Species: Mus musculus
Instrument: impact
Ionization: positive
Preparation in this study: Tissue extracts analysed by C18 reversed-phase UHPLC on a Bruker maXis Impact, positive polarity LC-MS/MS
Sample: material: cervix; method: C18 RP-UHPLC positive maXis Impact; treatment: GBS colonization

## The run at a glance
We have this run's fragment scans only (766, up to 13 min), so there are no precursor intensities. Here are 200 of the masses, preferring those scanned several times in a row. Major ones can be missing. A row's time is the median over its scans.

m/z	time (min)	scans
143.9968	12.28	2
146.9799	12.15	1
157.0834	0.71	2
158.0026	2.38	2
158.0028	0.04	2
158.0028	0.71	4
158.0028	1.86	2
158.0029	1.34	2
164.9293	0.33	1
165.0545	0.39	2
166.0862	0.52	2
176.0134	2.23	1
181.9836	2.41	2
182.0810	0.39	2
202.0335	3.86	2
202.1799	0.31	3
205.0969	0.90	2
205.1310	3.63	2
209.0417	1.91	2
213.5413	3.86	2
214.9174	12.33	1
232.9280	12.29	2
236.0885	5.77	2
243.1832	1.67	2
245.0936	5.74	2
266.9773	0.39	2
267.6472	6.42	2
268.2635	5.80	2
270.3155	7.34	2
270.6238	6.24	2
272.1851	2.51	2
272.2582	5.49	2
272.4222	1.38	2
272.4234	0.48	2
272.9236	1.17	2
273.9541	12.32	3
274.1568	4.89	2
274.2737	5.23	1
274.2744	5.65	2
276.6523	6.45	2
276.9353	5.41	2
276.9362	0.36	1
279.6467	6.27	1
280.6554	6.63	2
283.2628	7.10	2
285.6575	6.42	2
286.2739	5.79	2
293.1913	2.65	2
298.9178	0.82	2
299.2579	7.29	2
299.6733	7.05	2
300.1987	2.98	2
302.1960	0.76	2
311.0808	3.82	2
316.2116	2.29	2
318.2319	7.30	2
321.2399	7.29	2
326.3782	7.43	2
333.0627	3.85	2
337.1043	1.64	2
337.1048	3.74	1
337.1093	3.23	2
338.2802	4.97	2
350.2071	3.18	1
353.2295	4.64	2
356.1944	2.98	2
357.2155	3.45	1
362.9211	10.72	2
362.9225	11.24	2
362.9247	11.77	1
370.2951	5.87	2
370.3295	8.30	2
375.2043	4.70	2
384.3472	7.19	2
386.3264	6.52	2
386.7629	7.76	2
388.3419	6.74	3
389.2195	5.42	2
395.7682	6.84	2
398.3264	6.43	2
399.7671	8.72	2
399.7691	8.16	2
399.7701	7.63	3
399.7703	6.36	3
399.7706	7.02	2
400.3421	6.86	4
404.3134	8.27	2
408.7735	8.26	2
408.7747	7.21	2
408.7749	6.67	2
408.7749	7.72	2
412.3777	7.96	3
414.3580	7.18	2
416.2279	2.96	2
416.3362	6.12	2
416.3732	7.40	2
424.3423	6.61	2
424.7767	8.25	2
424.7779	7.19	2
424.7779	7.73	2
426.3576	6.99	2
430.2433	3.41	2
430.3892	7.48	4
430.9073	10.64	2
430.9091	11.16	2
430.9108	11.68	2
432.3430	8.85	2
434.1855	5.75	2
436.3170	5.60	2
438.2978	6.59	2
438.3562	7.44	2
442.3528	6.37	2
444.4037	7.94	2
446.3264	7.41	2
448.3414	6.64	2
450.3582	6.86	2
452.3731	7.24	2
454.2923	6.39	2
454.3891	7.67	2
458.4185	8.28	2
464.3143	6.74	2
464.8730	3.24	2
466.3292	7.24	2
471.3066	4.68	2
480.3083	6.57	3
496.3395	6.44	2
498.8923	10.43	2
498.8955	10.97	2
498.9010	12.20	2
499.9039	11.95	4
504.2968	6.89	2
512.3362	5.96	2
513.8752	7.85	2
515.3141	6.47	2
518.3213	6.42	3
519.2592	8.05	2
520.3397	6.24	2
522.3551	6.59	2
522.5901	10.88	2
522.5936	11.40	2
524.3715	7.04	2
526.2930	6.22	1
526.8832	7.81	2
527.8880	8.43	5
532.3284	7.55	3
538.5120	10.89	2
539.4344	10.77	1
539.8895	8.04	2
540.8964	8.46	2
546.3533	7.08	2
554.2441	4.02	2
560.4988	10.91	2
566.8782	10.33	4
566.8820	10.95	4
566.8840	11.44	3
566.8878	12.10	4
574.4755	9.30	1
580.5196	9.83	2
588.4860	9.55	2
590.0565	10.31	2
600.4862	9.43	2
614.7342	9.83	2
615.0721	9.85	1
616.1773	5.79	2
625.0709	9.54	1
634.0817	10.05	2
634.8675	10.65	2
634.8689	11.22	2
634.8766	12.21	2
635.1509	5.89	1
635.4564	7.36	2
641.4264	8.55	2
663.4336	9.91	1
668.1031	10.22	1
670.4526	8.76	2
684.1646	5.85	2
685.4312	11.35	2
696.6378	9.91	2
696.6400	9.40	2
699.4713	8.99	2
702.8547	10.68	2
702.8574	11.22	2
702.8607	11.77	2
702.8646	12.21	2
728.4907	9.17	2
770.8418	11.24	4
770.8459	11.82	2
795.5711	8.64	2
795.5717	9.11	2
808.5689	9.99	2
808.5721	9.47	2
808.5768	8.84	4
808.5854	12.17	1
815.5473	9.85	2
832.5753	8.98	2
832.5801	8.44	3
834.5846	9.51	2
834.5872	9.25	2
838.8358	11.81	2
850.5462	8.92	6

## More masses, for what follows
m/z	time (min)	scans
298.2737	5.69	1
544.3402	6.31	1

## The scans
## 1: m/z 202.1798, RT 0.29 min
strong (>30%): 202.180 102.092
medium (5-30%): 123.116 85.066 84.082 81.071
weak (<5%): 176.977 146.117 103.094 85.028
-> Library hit: 4-Hydroxy-1-(2-hydroxyethyl)-2,2,6,6-tetramethylpiperidine; C11H23NO2; [M+H]+; CC1(C)CC(O)CC(C)(C)N1CCO.
Peaks: 84.082 C5H10N+ tetrahydropyridinium (piperidine type) | 85.066 C5H9O+ | 102.092 C5H12NO+ | 123.116 C9H15+ | 146.117 C7H16NO2+ (loss of C4H8) | 202.180 precursor

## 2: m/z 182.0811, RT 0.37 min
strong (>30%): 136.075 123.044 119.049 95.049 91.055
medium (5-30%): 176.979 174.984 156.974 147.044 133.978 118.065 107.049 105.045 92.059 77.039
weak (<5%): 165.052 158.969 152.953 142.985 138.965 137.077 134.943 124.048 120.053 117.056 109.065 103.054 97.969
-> Neutral formula C9H11NO3 ([M+H]+); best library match Tyrosine, SMILES NC(Cc1ccc(O)cc1)C(=O)O.
Peaks: 77.039 C6H5+ phenyl | 91.055 C7H7+ benzyl/tropylium | 95.049 C6H7O+ (loss of C3H5NO2) | 103.054 C8H7+ (loss of CH5NO3) | 107.049 C7H7O+ hydroxybenzyl | 109.065 C7H9O+ (loss of C2H3NO2) | 118.065 C8H8N+ (loss of CH2O2 + H2O) | 119.049 C8H7O+ (loss of CH5NO2) | 123.044 C7H7O2+ (loss of C2H5NO) | 136.075 C8H10NO+ tyrosine immonium | 147.044 C9H7O2+ (loss of H2O + NH3)

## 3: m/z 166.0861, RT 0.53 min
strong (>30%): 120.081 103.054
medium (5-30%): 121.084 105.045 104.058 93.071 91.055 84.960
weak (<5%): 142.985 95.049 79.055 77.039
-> Putatively Phenylalanine (C9H11NO2, [M+H]+): NC(Cc1ccccc1)C(=O)O. (Carboxylic acids and derivatives).
Peaks: 79.055 C6H7+ (loss of C3H5NO2) | 91.055 C7H7+ benzyl/tropylium | 93.071 C7H9+ (loss of C2H3NO2) | 95.049 C6H7O+ (loss of C3H5NO) | 103.054 C8H7+ (loss of CH5NO2) | 120.081 C8H10N+ phenylalanine immonium

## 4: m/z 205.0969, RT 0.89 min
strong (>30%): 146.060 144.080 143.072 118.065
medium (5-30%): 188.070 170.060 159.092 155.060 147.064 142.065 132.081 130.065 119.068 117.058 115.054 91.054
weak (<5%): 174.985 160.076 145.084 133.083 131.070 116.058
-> [M+H]+ of Tryptophan (C11H12N2O2); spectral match. NC(Cc1c[nH]c2ccccc12)C(=O)O. (Organoheterocyclic compounds / Indoles and derivatives).
Peaks: 91.054 C7H7+ | 115.054 C9H7+ (loss of C2H6N2O2) | 117.058 C8H7N+• | 118.065 C8H8N+ (loss of C3H5NO2) | 130.065 C9H8N+ indolylmethyl (quinolinium) | 132.081 C9H10N+ (loss of C2H3NO2) | 142.065 C10H8N+ (loss of CH5NO2) | 143.072 C10H9N+• | 144.080 C10H10N+ (loss of CH3NO2) | 146.060 C9H8NO+ (loss of C2H5NO) | 159.092 C10H11N2+ tryptophan immonium | 170.060 C11H8NO+ (loss of H2O + NH3) | 188.070 C11H10NO2+ (loss of NH3)

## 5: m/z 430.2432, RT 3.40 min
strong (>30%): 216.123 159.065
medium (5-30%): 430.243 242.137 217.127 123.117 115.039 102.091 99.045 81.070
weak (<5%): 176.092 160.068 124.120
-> Likely COC(=O)CCC(=O)OCCN1C(C)(C)CC(OC(=O)CCC(=O)OC)CC1(C)C (C21H35NO8, [M+H]+). Likely class: Carboxylic acids and derivatives.
Possible structures for C21H35NO8 [M+H]+ (probability): COC(=O)CCC(=O)OCCN1C(C)(C)CC(OC(=O)CCC(=O)OC)CC1(C)C 0.78 | other 0.22
Peaks: 81.070 C6H9+ | 99.045 C5H7O2+ | 102.091 C5H12NO+ | 115.039 C5H7O3+ | 123.117 C9H15+ | 159.065 C7H11O4+ | 176.092 C7H14NO4+ | 216.123 C10H18NO4+ | 430.243 precursor

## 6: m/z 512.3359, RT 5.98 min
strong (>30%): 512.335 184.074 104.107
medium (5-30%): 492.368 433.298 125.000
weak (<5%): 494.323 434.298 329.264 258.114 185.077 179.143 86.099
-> Tentatively the lipid LPC 16:0;O (C24H50NO8P, [M+H]+).
Peaks: 104.107 C5H14NO+ | 125.000 C2H6O4P+ | 184.074 C5H15NO4P+ | 494.323 C24H49NO7P+ (loss of H2O) | 512.335 precursor

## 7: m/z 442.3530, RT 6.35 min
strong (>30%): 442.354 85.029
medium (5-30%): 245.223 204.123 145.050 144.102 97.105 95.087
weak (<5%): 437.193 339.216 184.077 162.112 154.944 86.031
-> CAR 18:1;O, C25H47NO5, [M+H]+; acylcarnitine by its class-specific fragments.
Peaks: 85.029 C4H5O2+ | 144.102 C7H14NO2+ | 145.050 C6H9O4+ | 162.112 C7H16NO3+ | 204.123 C9H18NO4+ | 442.354 precursor

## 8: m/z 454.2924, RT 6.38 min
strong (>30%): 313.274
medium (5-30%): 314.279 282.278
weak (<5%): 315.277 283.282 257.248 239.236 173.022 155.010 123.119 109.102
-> [M+H]+ of LPE 16:0, C21H44NO7P (rule-based lipid annotation).
Peaks: 313.274 C19H37O3+

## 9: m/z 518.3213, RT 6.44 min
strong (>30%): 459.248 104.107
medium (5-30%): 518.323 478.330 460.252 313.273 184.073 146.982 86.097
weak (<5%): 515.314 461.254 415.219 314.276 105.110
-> Level 3: C24H50NO7P | [M+Na]+ | LPC 16:0 or isomer. Branching and the place of the chain on the backbone are not determined.
Peaks: 86.097 C5H12N+ | 104.107 C5H14NO+ | 146.982 C2H5NaO4P+ | 313.273 C19H37O3+ | 459.248 C21H41NaO7P+ (loss of C3H9N)

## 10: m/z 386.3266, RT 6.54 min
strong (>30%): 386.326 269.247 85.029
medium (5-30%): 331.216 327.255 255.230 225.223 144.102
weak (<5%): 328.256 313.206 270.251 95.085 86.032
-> Fragments are those of a acylcarnitine. Mass fits CAR 15:0, C22H43NO4, as [M+H]+.
Peaks: 85.029 C4H5O2+ | 144.102 C7H14NO2+ | 269.247 C17H33O2+ | 386.326 precursor

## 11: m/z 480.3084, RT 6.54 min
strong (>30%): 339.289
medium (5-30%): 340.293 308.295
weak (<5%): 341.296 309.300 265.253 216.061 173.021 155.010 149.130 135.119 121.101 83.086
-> LPE 18:1, C23H46NO7P, [M+H]+; lysophosphatidylethanolamine by its class-specific fragments.
Peaks: 265.253 C18H33O+ | 308.295 C20H38NO+ | 339.289 C21H39O3+

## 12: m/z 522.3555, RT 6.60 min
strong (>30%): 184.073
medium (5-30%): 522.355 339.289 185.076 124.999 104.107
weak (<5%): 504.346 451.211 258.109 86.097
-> [M+H]+ of LPC 18:1, C26H52NO7P (rule-based lipid annotation).
Peaks: 86.097 C5H12N+ | 104.107 C5H14NO+ | 124.999 C2H6O4P+ | 184.073 C5H15NO4P+ | 339.289 C21H39O3+ | 522.355 precursor

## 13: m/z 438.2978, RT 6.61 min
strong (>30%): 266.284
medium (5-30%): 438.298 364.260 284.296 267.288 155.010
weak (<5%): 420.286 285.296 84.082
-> LPE O-16:1, C21H44NO6P, [M+H]+ (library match).
Peaks: 155.010 C3H8O5P+ | 266.284 C18H36N+ | 364.260 C18H39NO4P+ (loss of C3H6O2) | 420.286 C21H43NO5P+ (loss of H2O) | 438.298 precursor

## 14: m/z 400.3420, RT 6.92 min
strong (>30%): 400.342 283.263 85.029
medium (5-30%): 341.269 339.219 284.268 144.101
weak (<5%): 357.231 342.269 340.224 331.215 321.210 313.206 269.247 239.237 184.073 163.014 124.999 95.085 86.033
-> CAR 16:0, C23H45NO4, [M+H]+; acylcarnitine by its class-specific fragments.
Peaks: 85.029 C4H5O2+ | 144.101 C7H14NO2+ | 239.237 C16H31O+ | 283.263 C18H35O2+ | 341.269 C20H37O4+ (loss of C3H9N) | 400.342 precursor

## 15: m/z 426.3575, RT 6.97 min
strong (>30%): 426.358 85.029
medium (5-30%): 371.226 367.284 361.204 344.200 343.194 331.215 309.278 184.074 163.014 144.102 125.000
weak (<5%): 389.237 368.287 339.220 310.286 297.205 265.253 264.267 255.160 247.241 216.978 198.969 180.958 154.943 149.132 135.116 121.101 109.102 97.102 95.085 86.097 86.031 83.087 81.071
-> [M+H]+ of CAR 18:1, C25H47NO4 (rule-based lipid annotation). Double-bond position and branching are not determined.
Peaks: 85.029 C4H5O2+ | 144.102 C7H14NO2+ | 309.278 C20H37O2+ | 367.284 C22H39O4+ (loss of C3H9N) | 426.358 precursor

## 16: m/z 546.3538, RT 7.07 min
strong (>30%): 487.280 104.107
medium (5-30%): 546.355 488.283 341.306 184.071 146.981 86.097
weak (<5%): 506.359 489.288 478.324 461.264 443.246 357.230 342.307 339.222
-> LPC 18:0, C26H54NO7P, [M+Na]+ (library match).
Peaks: 86.097 C5H12N+ | 104.107 C5H14NO+ | 146.981 C2H5NaO4P+ | 341.306 C21H41O3+ | 487.280 C23H45NaO7P+ (loss of C3H9N) | 546.355 precursor

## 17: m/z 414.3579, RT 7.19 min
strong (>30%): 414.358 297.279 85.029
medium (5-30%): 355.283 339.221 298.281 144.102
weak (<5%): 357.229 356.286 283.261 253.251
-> Fragments are those of a acylcarnitine. Mass fits CAR 17:0, C24H47NO4, as [M+H]+.
Peaks: 85.029 C4H5O2+ | 144.102 C7H14NO2+ | 297.279 C19H37O2+ | 414.358 precursor

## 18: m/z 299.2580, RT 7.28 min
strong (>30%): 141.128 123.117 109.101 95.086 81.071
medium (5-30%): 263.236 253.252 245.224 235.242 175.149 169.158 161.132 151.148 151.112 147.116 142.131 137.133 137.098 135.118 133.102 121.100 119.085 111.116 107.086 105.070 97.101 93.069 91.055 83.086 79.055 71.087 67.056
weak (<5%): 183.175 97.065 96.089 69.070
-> [M+H]+ of C18H34O3; best candidate, uncertain: 10-Oxooctadecanoic acid, CCCCCCCCC(=O)CCCCCCCCC(=O)O. Likely class: Fatty Acyls.
Possible structures for C18H34O3 [M+H]+ (probability): 10-Oxooctadecanoic acid, CCCCCCCCC(=O)CCCCCCCCC(=O)O 0.65 | other 0.35
Peaks: 69.070 C5H9+ | 79.055 C6H7+ | 81.071 C6H9+ | 83.086 C6H11+ | 91.055 C7H7+ | 93.069 C7H9+ | 95.086 C7H11+ | 97.065 C6H9O+ | 97.101 C7H13+ | 105.070 C8H9+ | 107.086 C8H11+ | 109.101 C8H13+ | 111.116 C8H15+ | 119.085 C9H11+ | 123.117 C9H15+ | 133.102 C10H13+ | 135.118 C10H15+ | 137.133 C10H17+ | 141.128 C9H17O+ | 147.116 C11H15+ | 151.112 C10H15O+ | 151.148 C11H19+ | 161.132 C12H17+ | 169.158 C11H21O+ | 183.175 C12H23O+ | 235.242 C17H31+ (loss of CH2O2 + H2O) | 253.252 C17H33O+ (loss of CH2O2)

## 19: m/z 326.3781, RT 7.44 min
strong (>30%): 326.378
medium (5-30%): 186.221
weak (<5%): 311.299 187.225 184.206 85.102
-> Didecyl-dimethylammonium, CCCCCCCCCC[N+](C)(C)CCCCCCCCCC or a close isomer (C22H48N, [M]+). Likely class: Organonitrogen compounds.
Peaks: 85.102 C6H13+ | 184.206 C12H26N+ | 186.221 C12H28N+ | 326.378 precursor

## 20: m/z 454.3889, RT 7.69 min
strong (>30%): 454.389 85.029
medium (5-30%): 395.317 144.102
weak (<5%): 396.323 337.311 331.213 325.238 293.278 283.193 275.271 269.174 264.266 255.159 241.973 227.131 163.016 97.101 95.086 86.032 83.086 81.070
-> Lipid: CAR 20:1 (C27H51NO4, [M+H]+).
Peaks: 81.070 C6H9+ | 85.029 C4H5O2+ | 95.086 C7H11+ | 144.102 C7H14NO2+ | 269.174 C15H25O4+ | 325.238 C19H33O4+ | 454.389 precursor

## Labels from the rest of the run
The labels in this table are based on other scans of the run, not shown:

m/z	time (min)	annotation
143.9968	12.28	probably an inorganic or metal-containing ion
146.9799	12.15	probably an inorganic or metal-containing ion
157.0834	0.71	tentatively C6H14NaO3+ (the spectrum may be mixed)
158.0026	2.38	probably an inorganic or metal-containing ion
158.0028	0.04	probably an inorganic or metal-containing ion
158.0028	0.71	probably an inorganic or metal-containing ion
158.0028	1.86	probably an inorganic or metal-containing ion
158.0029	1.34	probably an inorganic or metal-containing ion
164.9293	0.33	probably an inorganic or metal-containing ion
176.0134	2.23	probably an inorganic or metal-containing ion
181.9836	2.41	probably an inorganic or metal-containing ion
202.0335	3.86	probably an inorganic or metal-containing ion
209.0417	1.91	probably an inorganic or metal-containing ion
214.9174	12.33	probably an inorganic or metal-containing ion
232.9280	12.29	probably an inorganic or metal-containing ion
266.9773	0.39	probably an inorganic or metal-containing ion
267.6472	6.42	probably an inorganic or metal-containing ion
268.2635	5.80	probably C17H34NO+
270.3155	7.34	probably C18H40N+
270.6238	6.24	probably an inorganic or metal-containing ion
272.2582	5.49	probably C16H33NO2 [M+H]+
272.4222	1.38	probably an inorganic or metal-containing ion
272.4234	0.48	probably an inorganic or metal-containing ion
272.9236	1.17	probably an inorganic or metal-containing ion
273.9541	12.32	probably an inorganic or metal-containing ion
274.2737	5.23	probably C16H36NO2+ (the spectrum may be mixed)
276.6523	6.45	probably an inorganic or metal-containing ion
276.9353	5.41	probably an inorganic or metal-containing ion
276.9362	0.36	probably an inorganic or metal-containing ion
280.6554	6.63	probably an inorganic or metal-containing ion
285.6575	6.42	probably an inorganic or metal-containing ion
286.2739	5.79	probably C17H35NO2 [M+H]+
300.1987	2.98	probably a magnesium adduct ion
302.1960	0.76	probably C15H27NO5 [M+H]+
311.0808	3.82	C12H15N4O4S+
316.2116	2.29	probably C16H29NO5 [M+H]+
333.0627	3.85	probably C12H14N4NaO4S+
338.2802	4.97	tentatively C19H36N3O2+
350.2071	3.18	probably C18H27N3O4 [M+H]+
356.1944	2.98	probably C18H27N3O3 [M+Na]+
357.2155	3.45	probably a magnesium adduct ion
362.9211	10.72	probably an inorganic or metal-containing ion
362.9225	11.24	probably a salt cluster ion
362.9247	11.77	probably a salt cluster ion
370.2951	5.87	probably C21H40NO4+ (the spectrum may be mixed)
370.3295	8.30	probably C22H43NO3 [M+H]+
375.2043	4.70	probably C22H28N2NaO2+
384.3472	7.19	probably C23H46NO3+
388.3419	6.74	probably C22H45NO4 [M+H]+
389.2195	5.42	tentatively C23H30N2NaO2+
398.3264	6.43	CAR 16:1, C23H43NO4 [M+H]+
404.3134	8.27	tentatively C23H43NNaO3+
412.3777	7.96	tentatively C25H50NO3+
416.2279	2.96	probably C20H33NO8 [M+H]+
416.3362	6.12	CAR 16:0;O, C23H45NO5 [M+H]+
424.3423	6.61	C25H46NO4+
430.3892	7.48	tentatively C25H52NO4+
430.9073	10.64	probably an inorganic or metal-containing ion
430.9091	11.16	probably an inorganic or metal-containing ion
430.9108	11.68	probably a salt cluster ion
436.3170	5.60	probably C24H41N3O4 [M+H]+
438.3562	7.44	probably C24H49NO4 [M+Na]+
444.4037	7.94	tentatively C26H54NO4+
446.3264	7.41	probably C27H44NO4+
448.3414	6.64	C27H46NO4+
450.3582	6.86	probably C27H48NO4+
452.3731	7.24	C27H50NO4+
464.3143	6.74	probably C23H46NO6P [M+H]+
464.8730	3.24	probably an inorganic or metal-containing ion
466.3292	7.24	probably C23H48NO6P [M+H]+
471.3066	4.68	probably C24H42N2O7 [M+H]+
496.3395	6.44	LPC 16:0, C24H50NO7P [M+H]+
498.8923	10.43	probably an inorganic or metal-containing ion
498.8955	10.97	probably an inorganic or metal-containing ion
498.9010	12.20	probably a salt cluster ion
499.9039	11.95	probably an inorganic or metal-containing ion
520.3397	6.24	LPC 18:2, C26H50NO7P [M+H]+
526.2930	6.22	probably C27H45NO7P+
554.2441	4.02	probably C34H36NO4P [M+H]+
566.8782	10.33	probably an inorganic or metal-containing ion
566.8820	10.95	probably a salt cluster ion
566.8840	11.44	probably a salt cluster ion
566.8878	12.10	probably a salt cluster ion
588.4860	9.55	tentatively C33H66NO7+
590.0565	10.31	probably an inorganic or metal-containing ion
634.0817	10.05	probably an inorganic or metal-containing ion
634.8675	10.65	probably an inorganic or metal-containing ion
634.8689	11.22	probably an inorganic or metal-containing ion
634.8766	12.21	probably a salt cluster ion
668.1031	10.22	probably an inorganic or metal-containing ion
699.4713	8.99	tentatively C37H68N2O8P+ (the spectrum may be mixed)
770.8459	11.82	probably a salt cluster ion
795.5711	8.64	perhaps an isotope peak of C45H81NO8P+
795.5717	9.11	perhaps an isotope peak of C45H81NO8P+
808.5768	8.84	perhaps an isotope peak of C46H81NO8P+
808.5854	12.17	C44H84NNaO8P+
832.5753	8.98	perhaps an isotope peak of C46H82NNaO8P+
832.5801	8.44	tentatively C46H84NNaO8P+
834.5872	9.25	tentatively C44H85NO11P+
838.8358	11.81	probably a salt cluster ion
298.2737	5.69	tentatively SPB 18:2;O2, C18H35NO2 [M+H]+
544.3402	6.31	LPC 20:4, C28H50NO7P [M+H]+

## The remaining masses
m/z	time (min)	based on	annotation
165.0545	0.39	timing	probably [M+H-NH3]+ of the molecule that gives 182.0810 (putatively Tyrosine)
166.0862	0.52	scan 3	putatively Phenylalanine, C9H11NO2 [M+H]+
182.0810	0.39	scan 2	putatively Tyrosine, C9H11NO3 [M+H]+
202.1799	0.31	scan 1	putatively 4-Hydroxy-1-(2-hydroxyethyl)-2,2,6,6-tetramethylpiperidine, C11H23NO2 [M+H]+, usually a lab contaminant
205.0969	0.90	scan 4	putatively Tryptophan, C11H12N2O2 [M+H]+
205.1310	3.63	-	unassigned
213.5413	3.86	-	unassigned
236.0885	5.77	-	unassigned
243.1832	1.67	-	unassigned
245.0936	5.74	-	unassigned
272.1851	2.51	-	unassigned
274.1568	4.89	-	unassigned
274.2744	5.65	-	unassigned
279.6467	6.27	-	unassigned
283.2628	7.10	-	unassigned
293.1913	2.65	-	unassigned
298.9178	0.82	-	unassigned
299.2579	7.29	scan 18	tentatively 10-Oxooctadecanoic acid, C18H34O3 [M+H]+
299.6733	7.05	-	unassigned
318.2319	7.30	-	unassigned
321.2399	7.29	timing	probably [M+Na]+ of the molecule that gives 299.2579 (tentatively 10-Oxooctadecanoic acid)
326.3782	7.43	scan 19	Didecyl-dimethylammonium or an isomer, C22H48N [M]+, usually a lab contaminant
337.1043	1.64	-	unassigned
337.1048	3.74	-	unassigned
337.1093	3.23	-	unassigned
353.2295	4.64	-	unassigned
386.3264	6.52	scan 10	CAR 15:0, C22H43NO4 [M+H]+
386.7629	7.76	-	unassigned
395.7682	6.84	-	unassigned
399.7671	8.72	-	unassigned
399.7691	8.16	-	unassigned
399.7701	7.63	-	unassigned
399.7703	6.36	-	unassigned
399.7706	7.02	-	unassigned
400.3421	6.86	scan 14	CAR 16:0, C23H45NO4 [M+H]+
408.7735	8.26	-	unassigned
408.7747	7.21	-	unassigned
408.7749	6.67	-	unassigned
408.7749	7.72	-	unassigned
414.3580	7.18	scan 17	CAR 17:0, C24H47NO4 [M+H]+
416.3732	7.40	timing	probably [M+H]+ of the molecule that gives 438.3562 (C24H49NO4)
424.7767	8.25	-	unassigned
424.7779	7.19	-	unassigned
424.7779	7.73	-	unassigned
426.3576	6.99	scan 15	CAR 18:1, C25H47NO4 [M+H]+
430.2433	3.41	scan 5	likely COC(=O)CCC(=O)OCCN1C(C)(C)CC(OC(=O)CCC(=O)OC)CC1(C)C, C21H35NO8 [M+H]+, usually a lab contaminant
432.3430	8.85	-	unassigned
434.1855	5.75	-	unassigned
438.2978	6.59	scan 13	putatively LPE O-16:1, C21H44NO6P [M+H]+
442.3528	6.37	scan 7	CAR 18:1;O, C25H47NO5 [M+H]+
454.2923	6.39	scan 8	LPE 16:0, C21H44NO7P [M+H]+
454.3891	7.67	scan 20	CAR 20:1, C27H51NO4 [M+H]+
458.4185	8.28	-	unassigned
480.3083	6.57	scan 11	LPE 18:1, C23H46NO7P [M+H]+
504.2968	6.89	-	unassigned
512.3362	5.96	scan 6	tentatively LPC 16:0;O, C24H50NO8P [M+H]+
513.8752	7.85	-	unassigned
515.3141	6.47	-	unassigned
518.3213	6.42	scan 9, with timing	probably [M+Na]+ of the molecule that gives 496.3395 (LPC 16:0)
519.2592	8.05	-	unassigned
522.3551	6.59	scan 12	LPC 18:1, C26H52NO7P [M+H]+
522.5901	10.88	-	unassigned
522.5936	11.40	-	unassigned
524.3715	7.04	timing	probably [M+H]+ of the molecule that gives 546.3533 (putatively LPC 18:0)
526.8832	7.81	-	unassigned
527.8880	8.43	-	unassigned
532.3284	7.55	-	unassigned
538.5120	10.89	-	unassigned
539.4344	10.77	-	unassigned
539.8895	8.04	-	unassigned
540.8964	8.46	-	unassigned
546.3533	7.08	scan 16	putatively LPC 18:0, C26H54NO7P [M+Na]+
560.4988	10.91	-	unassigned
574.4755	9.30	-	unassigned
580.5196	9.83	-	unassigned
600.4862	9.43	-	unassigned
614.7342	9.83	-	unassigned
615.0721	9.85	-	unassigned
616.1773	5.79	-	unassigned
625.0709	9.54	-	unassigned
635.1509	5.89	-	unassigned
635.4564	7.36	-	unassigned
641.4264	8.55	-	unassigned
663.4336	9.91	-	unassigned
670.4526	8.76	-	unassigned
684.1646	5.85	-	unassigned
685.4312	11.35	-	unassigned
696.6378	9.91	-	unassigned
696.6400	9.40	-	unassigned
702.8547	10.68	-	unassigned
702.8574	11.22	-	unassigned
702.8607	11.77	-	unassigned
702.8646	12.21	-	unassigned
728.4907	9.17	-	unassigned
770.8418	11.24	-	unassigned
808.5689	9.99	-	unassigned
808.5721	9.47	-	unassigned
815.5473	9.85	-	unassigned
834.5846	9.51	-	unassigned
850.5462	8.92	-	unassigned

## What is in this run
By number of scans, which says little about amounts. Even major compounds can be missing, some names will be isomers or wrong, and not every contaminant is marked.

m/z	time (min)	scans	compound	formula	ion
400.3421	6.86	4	CAR 16:0	C23H45NO4	[M+H]+
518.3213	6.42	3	LPC 16:0	C24H50NO7P	probably [M+Na]+
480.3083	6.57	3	LPE 18:1	C23H46NO7P	[M+H]+
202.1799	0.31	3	putatively 4-Hydroxy-1-(2-hydroxyethyl)-2,2,6,6-tetramethylpiperidine, usually a lab contaminant	C11H23NO2	[M+H]+
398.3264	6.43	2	CAR 16:1	C23H43NO4	[M+H]+
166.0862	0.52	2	putatively Phenylalanine	C9H11NO2	[M+H]+
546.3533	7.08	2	putatively LPC 18:0	C26H54NO7P	[M+Na]+
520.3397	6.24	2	LPC 18:2	C26H50NO7P	[M+H]+
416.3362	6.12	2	CAR 16:0;O	C23H45NO5	[M+H]+
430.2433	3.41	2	likely COC(=O)CCC(=O)OCCN1C(C)(C)CC(OC(=O)CCC(=O)OC)CC1(C)C, usually a lab contaminant	C21H35NO8	[M+H]+
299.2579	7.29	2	tentatively 10-Oxooctadecanoic acid	C18H34O3	[M+H]+
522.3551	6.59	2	LPC 18:1	C26H52NO7P	[M+H]+
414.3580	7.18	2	CAR 17:0	C24H47NO4	[M+H]+
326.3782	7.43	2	Didecyl-dimethylammonium or an isomer, usually a lab contaminant	C22H48N	[M]+
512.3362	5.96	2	tentatively LPC 16:0;O	C24H50NO8P	[M+H]+
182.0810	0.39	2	putatively Tyrosine	C9H11NO3	[M+H]+
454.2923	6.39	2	LPE 16:0	C21H44NO7P	[M+H]+
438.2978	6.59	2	putatively LPE O-16:1	C21H44NO6P	[M+H]+
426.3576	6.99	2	CAR 18:1	C25H47NO4	[M+H]+
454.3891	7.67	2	CAR 20:1	C27H51NO4	[M+H]+
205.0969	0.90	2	putatively Tryptophan	C11H12N2O2	[M+H]+
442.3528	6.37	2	CAR 18:1;O	C25H47NO5	[M+H]+
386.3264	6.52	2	CAR 15:0	C22H43NO4	[M+H]+
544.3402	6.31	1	LPC 20:4	C28H50NO7P	[M+H]+
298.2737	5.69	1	tentatively SPB 18:2;O2	C18H35NO2	[M+H]+